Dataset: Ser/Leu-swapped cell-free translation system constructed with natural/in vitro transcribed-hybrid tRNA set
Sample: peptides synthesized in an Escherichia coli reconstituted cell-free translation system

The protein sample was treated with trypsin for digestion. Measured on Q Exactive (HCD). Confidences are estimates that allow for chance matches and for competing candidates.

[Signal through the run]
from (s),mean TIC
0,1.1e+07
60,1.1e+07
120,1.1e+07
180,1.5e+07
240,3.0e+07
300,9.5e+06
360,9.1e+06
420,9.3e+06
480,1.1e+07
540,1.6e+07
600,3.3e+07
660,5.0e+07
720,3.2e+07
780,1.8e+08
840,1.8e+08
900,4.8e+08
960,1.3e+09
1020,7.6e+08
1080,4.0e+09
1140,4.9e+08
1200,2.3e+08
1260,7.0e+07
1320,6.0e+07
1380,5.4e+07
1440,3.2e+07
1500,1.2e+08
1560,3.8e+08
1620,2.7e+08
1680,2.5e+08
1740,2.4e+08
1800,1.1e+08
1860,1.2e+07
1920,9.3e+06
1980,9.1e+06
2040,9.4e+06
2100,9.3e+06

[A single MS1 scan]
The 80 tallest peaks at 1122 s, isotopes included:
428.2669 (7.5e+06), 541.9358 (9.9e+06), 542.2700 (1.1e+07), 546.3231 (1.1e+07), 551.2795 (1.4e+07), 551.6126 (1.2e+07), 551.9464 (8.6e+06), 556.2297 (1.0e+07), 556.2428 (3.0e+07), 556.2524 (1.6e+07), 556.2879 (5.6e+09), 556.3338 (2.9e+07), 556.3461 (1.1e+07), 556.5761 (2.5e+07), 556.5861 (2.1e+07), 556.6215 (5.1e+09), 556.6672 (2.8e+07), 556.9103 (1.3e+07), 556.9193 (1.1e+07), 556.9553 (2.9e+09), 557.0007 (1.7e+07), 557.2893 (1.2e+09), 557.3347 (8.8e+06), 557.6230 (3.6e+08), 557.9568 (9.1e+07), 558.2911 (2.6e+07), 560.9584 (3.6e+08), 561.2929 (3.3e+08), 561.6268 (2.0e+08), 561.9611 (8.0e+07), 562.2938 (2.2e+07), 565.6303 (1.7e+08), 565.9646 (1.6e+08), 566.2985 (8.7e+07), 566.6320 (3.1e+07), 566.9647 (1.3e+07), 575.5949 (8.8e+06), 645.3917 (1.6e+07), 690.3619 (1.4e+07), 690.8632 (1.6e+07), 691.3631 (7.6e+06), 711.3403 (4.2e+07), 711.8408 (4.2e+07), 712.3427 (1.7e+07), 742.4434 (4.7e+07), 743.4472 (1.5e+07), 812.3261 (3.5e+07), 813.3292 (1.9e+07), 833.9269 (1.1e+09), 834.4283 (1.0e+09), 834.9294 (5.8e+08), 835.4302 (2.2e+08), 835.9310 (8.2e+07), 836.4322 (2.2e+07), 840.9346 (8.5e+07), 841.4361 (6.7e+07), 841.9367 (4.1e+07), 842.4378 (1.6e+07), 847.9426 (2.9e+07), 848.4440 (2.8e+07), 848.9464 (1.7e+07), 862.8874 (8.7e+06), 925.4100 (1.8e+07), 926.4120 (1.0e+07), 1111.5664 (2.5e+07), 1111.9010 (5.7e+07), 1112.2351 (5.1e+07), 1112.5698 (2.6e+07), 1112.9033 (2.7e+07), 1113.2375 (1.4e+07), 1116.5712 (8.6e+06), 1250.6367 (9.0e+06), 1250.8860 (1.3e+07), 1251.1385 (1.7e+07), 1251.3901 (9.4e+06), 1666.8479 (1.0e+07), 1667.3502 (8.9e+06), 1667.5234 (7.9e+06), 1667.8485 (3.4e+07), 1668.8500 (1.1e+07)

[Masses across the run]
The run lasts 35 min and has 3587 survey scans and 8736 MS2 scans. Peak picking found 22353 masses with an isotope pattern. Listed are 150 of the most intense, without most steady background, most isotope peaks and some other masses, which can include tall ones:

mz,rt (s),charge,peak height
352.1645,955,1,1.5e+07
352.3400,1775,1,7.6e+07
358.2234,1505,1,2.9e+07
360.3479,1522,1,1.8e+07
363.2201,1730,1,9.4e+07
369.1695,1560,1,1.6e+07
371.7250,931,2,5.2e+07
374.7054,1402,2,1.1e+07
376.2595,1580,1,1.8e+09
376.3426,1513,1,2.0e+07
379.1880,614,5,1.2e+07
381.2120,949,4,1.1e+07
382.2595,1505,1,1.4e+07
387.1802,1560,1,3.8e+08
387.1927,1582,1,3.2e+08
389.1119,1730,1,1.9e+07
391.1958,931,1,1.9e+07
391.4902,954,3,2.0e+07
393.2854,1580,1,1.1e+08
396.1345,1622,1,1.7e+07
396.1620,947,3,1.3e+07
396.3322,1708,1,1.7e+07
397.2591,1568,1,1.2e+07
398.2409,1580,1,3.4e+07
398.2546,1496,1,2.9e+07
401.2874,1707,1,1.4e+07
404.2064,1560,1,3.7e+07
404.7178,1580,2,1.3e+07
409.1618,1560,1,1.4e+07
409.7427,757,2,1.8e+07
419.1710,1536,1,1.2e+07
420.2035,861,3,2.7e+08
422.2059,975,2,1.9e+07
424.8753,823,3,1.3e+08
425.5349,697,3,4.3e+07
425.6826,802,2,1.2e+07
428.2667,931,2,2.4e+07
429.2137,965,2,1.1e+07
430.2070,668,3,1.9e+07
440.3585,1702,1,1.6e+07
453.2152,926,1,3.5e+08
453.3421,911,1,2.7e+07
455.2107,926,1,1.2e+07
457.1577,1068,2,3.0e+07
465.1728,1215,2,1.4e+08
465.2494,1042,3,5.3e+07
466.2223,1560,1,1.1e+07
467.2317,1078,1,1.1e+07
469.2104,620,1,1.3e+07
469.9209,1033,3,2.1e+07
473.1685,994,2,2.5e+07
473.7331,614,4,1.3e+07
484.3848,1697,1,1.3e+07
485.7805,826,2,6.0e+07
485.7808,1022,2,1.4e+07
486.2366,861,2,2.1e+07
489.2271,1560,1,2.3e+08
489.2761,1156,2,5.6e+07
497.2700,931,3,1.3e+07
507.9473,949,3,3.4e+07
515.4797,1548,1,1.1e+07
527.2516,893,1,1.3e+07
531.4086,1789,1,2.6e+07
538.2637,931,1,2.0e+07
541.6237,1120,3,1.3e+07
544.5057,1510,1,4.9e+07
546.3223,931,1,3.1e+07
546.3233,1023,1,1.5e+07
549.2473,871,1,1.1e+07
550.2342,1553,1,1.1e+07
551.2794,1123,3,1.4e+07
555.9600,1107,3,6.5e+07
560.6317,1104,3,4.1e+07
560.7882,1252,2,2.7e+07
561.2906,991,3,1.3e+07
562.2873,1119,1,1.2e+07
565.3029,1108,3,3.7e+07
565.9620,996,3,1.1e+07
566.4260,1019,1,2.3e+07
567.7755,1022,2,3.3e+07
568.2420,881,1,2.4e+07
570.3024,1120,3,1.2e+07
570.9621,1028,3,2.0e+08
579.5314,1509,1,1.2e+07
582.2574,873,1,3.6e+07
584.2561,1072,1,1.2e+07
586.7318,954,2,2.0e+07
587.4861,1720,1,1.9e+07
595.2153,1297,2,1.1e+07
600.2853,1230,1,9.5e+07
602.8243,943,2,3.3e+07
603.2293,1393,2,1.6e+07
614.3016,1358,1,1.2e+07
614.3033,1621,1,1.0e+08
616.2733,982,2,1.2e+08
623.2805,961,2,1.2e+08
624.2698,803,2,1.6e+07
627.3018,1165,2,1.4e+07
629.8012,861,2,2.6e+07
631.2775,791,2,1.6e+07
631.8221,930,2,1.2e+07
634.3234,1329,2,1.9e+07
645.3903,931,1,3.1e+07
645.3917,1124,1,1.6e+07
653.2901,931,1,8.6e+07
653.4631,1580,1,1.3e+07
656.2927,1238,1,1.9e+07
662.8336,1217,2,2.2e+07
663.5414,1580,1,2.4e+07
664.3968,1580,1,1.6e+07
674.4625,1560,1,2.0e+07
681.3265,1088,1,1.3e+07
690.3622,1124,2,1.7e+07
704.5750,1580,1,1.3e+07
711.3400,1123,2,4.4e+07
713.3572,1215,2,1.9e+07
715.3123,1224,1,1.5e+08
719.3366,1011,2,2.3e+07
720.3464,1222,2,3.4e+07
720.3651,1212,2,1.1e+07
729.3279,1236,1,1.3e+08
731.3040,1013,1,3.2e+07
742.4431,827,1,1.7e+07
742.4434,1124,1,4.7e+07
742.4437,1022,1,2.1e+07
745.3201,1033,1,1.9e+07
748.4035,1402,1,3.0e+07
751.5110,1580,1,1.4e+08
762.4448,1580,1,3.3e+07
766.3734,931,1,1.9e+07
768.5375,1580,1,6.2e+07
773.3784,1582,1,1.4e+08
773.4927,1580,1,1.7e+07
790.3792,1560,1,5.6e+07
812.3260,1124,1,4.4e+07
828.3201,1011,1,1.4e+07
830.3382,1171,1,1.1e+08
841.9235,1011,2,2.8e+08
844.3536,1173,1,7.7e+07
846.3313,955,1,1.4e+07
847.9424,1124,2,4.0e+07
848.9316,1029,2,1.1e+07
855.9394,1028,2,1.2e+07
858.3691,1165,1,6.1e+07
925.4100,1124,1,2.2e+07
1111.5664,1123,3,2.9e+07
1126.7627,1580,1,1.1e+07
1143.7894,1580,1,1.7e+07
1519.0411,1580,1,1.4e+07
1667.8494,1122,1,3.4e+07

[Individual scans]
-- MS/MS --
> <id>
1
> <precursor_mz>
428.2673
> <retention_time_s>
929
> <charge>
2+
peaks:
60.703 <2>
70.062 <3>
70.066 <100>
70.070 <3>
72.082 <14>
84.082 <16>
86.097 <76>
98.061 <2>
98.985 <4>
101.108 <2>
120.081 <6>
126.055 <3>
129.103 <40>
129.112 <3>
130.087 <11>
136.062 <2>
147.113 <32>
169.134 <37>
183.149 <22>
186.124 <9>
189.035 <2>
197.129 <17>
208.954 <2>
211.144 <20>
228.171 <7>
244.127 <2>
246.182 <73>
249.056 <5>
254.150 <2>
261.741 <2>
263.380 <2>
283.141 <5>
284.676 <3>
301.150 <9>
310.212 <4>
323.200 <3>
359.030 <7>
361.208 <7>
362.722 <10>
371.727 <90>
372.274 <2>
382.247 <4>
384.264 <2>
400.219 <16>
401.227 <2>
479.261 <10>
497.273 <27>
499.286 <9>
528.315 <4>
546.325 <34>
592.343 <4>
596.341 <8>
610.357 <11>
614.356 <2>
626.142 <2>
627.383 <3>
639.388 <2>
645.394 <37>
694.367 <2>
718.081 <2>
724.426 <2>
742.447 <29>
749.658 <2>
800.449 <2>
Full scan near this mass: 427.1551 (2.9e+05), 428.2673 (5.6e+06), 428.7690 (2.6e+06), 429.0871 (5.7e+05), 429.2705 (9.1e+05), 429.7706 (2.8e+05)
Peptide call: LPVGKDVK, probability 99%
Fragment matches: 70.066 = immonium P | 72.082 = immonium V | 84.082 = immonium K-NH3 | 86.097 = immonium L/I | 101.108 = immonium K | 129.103 = y1-H2O | 130.087 = y1-NH3 | 147.113 = y1 | 169.134 = int PV-CO | 183.149 = a2 | 186.124 = int GK | 197.129 = int PV | 211.144 = b2 | 228.171 = y2-H2O | 244.127 = int KD | 246.182 = y2 | 254.150 = int PVG | 301.150 = int GKD | 310.212 = b3 | 323.200 = y6²⁺ | 361.208 = y3 | 362.722 = y7-H2O²⁺ | 371.727 = y7²⁺ | 382.247 = int PVGK | 400.219 = int VGKD | 497.273 = int PVGKD | 528.315 = y5-H2O | 546.325 = y5 | 592.343 = b6-H2O | 596.341 = int PVGKDV | 610.357 = b6 | 627.383 = y6-H2O | 645.394 = y6 | 742.447 = y7

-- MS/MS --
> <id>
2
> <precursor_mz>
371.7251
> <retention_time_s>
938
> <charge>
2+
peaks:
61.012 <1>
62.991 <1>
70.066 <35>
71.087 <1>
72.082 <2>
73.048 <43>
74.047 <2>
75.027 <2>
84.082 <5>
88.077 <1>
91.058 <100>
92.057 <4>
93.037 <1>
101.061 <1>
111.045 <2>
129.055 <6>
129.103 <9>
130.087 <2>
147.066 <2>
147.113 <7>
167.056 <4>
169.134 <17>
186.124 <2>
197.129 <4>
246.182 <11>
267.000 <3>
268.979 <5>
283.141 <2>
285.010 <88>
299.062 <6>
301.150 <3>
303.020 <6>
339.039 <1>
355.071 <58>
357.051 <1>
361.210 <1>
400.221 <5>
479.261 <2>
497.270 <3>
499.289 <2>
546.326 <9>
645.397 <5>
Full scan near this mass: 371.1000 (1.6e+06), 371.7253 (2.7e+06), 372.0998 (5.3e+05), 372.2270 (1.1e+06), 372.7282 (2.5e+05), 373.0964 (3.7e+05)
Compared with scan 1, the neutral mass is about 113.08 Da lighter. The two peak together, so the shorter may have broken off the longer in the ion source. The peaks in common include that scan's y1, y2, y3, y5 and y6. Moved by the same mass: scan 1's b3 to 197.129 (b2 here), b6 to 497.270 (b5 here).
Peptide call: PVGKDVK, probability 75%
Fragment matches: 70.066 = immonium P | 72.082 = immonium V | 84.082 = immonium K-NH3 | 129.103 = y1-H2O | 130.087 = y1-NH3 | 147.113 = y1 | 169.134 = a2 | 197.129 = b2 | 246.182 = y2 | 301.150 = int GKD | 361.210 = y3 | 400.221 = int VGKD | 479.261 = b5-H2O | 497.270 = b5 | 546.326 = y5 | 645.397 = y6

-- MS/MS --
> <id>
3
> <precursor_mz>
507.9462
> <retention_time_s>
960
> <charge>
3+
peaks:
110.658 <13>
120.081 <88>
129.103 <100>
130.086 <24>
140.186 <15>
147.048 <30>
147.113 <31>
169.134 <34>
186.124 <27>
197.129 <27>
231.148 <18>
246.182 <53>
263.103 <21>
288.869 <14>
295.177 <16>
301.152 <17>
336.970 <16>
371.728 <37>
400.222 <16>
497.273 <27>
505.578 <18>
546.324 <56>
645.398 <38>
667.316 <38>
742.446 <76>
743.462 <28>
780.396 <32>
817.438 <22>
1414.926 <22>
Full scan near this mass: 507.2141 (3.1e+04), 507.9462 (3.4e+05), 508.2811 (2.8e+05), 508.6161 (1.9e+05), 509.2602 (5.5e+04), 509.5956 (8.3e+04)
Peptide call: KFDFDNILPWVK, probability 55%
Fragment matches: 120.081 = immonium F | 129.103 = y1-H2O | 130.086 = y1-NH3 | 147.113 = y1 | 246.182 = y2

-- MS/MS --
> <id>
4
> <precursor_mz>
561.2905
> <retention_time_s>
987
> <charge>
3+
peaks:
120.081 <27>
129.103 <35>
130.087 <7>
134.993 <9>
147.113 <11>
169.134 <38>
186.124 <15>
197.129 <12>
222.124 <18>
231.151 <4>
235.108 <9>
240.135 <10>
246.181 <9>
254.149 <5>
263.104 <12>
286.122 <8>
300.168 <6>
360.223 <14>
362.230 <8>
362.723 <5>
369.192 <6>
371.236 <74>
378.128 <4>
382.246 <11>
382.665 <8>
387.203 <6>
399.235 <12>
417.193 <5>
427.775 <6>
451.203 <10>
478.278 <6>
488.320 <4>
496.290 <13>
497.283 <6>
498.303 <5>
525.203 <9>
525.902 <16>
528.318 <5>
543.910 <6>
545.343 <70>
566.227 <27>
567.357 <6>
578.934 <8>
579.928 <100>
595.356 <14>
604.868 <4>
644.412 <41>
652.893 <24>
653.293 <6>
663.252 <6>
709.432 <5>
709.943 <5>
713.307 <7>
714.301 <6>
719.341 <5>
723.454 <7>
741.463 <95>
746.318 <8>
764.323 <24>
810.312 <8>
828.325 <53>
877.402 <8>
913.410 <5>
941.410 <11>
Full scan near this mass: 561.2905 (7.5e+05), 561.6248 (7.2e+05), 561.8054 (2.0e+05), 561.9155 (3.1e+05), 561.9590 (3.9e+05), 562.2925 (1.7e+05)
Peptide call: (+27.99)-M(+15.99)KFDFDVILPWVK, probability 70% or (+27.99)-M(+15.99)KFDFDIVLPWVK, probability 15%
Fragment matches (best match): 120.081 = immonium F | 129.103 = y1-H2O | 130.087 = y1-NH3 | 147.113 = y1 | 240.135 = b2-CH4SO | 246.181 = y2 | 286.122 = b2-H2O | 387.203 = b3-CH4SO | 427.775 = y7²⁺ | 451.203 = b3 | 566.227 = b4 | 764.323 = b6-CH4SO | 810.312 = b6-H2O | 828.325 = b6

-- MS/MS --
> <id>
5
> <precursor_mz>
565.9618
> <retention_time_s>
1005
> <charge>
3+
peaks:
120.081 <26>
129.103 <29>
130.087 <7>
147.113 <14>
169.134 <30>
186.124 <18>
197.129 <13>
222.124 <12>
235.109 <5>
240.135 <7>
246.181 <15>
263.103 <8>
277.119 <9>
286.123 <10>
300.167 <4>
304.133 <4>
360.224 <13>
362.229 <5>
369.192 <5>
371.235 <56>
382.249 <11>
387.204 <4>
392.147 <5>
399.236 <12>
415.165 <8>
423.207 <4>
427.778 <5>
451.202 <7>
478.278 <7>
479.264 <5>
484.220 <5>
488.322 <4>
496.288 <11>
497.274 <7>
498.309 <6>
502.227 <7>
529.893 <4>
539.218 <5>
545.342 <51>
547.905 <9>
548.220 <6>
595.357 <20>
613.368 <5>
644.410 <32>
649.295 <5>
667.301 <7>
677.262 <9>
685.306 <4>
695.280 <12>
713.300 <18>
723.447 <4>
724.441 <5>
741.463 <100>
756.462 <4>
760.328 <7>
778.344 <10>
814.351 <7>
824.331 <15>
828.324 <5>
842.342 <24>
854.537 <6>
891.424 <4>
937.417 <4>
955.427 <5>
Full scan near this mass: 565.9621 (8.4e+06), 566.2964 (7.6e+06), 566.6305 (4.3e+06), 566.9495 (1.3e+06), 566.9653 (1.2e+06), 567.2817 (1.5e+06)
Peptide call: (+27.99)-M(+15.99)KFDFDLILPWVK, probability 90%
Fragment matches: 120.081 = immonium F | 129.103 = y1-H2O | 130.087 = y1-NH3 | 147.113 = y1 | 240.135 = b2-CH4SO | 246.181 = y2 | 286.123 = b2-H2O | 304.133 = b2 | 387.204 = b3-CH4SO | 423.207 = a3 | 451.202 = b3 | 502.227 = b4-CH4SO | 548.220 = b4-H2O | 649.295 = b5-CH4SO | 685.306 = a5 | 695.280 = b5-H2O | 713.300 = b5 | 828.324 = b6

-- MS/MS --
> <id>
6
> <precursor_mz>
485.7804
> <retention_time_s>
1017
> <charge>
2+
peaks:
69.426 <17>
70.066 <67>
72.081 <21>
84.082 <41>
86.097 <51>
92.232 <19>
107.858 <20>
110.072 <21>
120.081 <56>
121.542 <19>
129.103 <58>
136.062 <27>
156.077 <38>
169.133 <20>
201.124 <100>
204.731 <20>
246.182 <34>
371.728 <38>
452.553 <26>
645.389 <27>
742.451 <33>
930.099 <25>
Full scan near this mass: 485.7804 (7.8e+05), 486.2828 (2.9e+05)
Relative to scan 1, this peptide measures about 115.03 Da heavier. The peaks in common include scan 1's y2, y6, y7 and y7²⁺.
Peptide call: DLPVGKDVK, probability 65%
Fragment matches: 70.066 = immonium P | 72.081 = immonium V | 84.082 = immonium K-NH3 | 86.097 = immonium L/I | 129.103 = y1-H2O | 201.124 = a2 | 246.182 = y2 | 371.728 = y7²⁺ | 645.389 = y6 | 742.451 = y7

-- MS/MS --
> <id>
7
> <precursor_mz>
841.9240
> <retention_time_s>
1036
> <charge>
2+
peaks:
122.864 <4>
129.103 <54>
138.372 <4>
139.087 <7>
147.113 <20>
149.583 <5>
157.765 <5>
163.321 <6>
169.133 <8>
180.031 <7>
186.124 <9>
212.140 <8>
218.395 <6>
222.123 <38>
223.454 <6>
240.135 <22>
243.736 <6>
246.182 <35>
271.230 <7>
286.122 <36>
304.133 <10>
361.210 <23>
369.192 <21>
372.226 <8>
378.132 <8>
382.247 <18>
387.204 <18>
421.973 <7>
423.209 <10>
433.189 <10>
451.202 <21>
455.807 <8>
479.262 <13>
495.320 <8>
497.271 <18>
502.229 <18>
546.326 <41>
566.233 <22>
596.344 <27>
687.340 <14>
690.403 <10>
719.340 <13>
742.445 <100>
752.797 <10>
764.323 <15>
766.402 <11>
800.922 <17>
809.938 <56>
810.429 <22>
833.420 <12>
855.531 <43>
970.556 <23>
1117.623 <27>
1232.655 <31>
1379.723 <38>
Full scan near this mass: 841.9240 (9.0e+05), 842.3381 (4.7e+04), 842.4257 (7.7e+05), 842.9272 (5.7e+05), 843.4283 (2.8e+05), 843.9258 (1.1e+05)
Against scan 1, this peptide measures about 827.31 Da heavier. Recurring here: that scan's y1, y2, y3, y5 and y7.
Peptide call: (+27.99)-M(+15.99)KFDFDLPVGKDVK, probability 90%
Fragment matches: 129.103 = y1-H2O | 147.113 = y1 | 186.124 = int GK | 240.135 = b2-CH4SO | 246.182 = y2 | 286.122 = b2-H2O | 304.133 = b2 | 361.210 = y3 | 378.132 = int DFD | 382.247 = int PVGK | 387.204 = b3-CH4SO | 423.209 = a3 | 433.189 = b3-H2O | 451.202 = b3 | 497.271 = int PVGKD | 502.229 = b4-CH4SO | 546.326 = y5 | 566.233 = b4 | 596.344 = int PVGKDV | 719.340 = b12²⁺ | 742.445 = y7 | 764.323 = b6-CH4SO | 833.420 = prec-NH3²⁺ | 855.531 = y8 | 970.556 = y9 | 1117.623 = y10 | 1232.655 = y11 | 1379.723 = y12

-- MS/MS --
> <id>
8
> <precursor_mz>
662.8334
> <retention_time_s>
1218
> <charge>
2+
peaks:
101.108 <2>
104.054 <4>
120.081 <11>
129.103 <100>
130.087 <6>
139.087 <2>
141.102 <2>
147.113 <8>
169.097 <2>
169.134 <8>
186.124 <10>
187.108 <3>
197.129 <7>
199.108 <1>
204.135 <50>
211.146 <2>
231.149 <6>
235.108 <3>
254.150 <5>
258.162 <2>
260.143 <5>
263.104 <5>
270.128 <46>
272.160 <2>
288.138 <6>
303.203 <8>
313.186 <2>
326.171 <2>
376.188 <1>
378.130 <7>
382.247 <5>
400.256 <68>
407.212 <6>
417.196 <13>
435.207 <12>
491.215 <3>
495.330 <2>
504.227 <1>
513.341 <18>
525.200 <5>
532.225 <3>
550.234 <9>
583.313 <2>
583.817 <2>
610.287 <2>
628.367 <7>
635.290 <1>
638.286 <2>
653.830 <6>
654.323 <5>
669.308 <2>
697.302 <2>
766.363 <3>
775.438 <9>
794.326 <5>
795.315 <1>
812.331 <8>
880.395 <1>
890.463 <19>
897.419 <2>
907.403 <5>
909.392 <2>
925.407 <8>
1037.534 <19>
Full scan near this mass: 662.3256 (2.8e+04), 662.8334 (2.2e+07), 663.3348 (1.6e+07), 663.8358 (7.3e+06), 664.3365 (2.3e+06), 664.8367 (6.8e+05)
Peptide call: (+27.99)-MKFDFDLPVGK, probability 90%
Fragment matches: 101.108 = immonium K | 104.054 = immonium M | 120.081 = immonium F | 129.103 = y1-H2O | 130.087 = y1-NH3 | 147.113 = y1 | 169.134 = int PV-CO | 186.124 = y2-H2O | 187.108 = y2-NH3 | 197.129 = int PV | 204.135 = y2 | 211.146 = int LP | 235.108 = int FD-CO | 254.150 = int PVG | 260.143 = a2 | 263.104 = int FD | 270.128 = b2-H2O | 288.138 = b2 | 303.203 = y3 | 326.171 = int DLP | 376.188 = int FDL | 378.130 = int DFD | 382.247 = y4-H2O | 400.256 = y4 | 407.212 = a3 | 417.196 = b3-H2O | 435.207 = b3 | 491.215 = int DFDL | 513.341 = y5 | 525.200 = int FDFD | 532.225 = b4-H2O | 550.234 = b4 | 583.313 = y10²⁺ | 583.817 = y10²⁺ iso1 | 628.367 = y6 | 653.830 = prec-H2O²⁺ | 654.323 = prec-NH3²⁺ | 669.308 = a5 | 697.302 = b5 | 775.438 = y7 | 794.326 = b6-H2O | 812.331 = b6 | 890.463 = y8 | 897.419 = a7 | 907.403 = b7-H2O | 925.407 = b7 | 1037.534 = y9

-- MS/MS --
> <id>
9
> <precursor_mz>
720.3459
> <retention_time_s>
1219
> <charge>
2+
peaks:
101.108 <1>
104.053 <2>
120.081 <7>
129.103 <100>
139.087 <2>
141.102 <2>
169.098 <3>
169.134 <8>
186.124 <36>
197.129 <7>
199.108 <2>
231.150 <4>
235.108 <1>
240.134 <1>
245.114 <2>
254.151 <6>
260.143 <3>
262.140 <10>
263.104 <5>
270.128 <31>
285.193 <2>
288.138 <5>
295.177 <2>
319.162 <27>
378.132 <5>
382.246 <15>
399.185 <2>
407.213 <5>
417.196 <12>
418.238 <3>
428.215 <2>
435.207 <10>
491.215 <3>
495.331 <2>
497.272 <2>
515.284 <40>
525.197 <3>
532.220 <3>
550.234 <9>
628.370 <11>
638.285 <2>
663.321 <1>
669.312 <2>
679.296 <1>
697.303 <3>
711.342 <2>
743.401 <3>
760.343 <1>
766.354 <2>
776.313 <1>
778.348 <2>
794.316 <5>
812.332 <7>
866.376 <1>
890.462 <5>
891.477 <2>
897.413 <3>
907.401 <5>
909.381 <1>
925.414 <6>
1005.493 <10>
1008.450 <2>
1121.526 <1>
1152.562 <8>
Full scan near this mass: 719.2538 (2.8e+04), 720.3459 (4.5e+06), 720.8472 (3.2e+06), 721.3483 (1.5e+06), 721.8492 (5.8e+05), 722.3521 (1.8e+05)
Compared with scan 8, this peptide measures about 115.03 Da heavier. The peaks in common include scan 8's b2, b3, b4, b5, b6 and b7. Shifted by that mass: that scan's y1 to 262.140 (y2 here), y2 to 319.162 (y3 here), y4 to 515.284 (y5 here), y5 to 628.370 (y6 here), y6 to 743.401 (y7 here).
Peptide call: (+27.99)-MKFDFDLPVGKD, probability 85%
Fragment matches: 101.108 = immonium K | 104.053 = immonium M | 120.081 = immonium F | 169.134 = int PV-CO | 186.124 = int GK | 197.129 = int PV | 235.108 = int FD-CO | 245.114 = y2-NH3 | 254.151 = int PVG | 260.143 = a2 | 262.140 = y2 | 263.104 = int FD | 270.128 = b2-H2O | 285.193 = int VGK | 288.138 = b2 | 319.162 = y3 | 378.132 = int DFD | 382.246 = int PVGK | 407.213 = a3 | 417.196 = b3-H2O | 435.207 = b3 | 491.215 = int DFDL | 497.272 = y5-H2O | 515.284 = y5 | 525.197 = int FDFD | 532.220 = b4-H2O | 550.234 = b4 | 628.370 = y6 | 669.312 = a5 | 679.296 = b5-H2O | 697.303 = b5 | 711.342 = prec-H2O²⁺ | 743.401 = y7 | 794.316 = b6-H2O | 812.332 = b6 | 890.462 = y8 | 907.401 = b7-H2O | 925.414 = b7 | 1005.493 = y9 | 1121.526 = b9 | 1152.562 = y10

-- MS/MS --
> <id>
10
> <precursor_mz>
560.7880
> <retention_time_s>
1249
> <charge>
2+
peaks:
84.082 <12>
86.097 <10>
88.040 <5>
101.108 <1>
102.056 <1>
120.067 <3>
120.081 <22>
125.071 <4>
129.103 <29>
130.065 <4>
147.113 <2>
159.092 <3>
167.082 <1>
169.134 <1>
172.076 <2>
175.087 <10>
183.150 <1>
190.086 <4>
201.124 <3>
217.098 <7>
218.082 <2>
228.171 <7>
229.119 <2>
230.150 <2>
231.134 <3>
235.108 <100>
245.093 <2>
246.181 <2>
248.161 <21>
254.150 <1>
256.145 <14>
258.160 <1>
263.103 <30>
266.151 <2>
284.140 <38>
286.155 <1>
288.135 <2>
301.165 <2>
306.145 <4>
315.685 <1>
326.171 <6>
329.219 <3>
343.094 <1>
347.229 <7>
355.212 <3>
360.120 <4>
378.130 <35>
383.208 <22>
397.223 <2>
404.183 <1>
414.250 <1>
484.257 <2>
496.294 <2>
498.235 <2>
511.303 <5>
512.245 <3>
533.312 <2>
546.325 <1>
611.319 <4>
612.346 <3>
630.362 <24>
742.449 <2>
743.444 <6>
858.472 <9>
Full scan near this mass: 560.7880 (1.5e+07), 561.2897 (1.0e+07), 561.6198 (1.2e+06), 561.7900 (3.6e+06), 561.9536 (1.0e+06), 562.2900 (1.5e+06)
Peptide call: DFDLPWVKT, probability 99%
Fragment matches: 84.082 = immonium K-NH3 | 86.097 = immonium L/I | 88.040 = a1 | 101.108 = immonium K | 102.056 = y1-H2O | 120.067 = y1 | 120.081 = immonium F | 159.092 = immonium W | 201.124 = int DL-CO | 228.171 = int VK | 229.119 = int DL | 230.150 = y2-H2O | 231.134 = y2-NH3 | 235.108 = a2 | 245.093 = b2-H2O | 248.161 = y2 | 256.145 = int PW-CO | 258.160 = int WV-CO | 263.103 = b2 | 284.140 = int PW | 286.155 = int WV | 315.685 = y5²⁺ | 326.171 = int DLP | 329.219 = y3-H2O | 347.229 = y3 | 360.120 = b3-H2O | 378.130 = b3 | 383.208 = int PWV | 397.223 = int LPW | 414.250 = int WVK | 496.294 = int LPWV | 511.303 = int PWVK | 533.312 = y4 | 612.346 = y5-H2O | 630.362 = y5 | 743.444 = y6 | 858.472 = y7

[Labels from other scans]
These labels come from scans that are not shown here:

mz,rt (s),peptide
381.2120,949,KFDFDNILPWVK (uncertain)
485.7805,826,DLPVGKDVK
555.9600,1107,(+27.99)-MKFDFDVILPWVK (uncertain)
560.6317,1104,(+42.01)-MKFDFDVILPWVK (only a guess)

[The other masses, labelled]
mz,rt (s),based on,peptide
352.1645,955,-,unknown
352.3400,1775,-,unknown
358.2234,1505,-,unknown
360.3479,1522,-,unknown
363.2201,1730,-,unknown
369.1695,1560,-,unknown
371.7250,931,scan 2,PVGKDVK (uncertain)
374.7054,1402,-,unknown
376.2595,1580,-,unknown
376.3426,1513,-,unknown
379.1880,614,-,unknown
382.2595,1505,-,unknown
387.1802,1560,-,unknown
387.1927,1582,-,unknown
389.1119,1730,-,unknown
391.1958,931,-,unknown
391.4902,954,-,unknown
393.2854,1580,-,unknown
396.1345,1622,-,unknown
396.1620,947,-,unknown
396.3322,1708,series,"likely an ethoxylated polymer, one of a series 44.026 Da apart in neutral mass"
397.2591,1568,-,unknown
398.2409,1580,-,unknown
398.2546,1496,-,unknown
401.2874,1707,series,"likely an ethoxylated polymer, one of a series 44.026 Da apart in neutral mass"
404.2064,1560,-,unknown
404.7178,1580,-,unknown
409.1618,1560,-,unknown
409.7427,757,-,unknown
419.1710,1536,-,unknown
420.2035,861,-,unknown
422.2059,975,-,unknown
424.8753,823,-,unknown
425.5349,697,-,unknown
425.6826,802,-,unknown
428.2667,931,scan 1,LPVGKDVK
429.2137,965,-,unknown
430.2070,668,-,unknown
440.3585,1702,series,"likely an ethoxylated polymer, one of a series 44.026 Da apart in neutral mass"
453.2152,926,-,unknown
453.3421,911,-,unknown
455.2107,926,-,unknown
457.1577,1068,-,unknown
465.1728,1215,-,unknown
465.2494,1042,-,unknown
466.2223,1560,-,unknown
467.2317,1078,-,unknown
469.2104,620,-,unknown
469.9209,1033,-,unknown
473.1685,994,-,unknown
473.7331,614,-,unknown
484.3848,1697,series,"likely an ethoxylated polymer, one of a series 44.026 Da apart in neutral mass"
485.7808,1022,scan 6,DLPVGKDVK (uncertain)
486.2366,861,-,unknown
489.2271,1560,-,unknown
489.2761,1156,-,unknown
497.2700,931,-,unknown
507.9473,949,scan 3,KFDFDNILPWVK (uncertain)
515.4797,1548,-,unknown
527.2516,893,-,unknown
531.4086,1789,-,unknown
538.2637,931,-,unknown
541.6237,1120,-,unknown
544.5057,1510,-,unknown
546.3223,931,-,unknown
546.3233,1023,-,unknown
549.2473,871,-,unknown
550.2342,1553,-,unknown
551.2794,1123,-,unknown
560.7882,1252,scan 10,DFDLPWVKT
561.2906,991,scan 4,(+27.99)-M(+15.99)KFDFDVILPWVK (uncertain)
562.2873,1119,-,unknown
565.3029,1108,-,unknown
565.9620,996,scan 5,(+27.99)-M(+15.99)KFDFDLILPWVK
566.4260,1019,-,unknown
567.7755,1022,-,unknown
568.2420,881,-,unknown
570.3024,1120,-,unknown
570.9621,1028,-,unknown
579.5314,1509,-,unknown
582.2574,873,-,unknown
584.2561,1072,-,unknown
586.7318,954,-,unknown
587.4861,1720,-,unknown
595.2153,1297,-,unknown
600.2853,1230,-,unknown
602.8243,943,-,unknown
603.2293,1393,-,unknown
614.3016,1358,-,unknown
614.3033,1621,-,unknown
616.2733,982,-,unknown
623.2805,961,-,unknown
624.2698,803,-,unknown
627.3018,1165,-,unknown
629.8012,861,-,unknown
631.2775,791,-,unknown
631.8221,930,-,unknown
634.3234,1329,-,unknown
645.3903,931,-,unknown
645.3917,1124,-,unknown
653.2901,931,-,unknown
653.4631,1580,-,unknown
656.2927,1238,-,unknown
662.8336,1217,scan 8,(+27.99)-MKFDFDLPVGK
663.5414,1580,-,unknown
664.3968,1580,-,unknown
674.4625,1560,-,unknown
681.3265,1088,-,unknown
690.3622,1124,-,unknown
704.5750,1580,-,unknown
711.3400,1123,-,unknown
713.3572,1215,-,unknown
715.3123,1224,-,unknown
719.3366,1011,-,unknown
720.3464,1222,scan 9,(+27.99)-MKFDFDLPVGKD
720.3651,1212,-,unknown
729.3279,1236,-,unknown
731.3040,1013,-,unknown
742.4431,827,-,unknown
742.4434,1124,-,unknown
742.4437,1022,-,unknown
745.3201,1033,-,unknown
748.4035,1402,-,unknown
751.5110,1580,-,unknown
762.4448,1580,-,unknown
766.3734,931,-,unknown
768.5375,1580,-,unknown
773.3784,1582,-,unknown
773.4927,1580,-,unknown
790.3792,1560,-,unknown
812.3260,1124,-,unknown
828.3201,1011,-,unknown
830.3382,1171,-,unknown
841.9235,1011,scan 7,(+27.99)-M(+15.99)KFDFDLPVGKDVK
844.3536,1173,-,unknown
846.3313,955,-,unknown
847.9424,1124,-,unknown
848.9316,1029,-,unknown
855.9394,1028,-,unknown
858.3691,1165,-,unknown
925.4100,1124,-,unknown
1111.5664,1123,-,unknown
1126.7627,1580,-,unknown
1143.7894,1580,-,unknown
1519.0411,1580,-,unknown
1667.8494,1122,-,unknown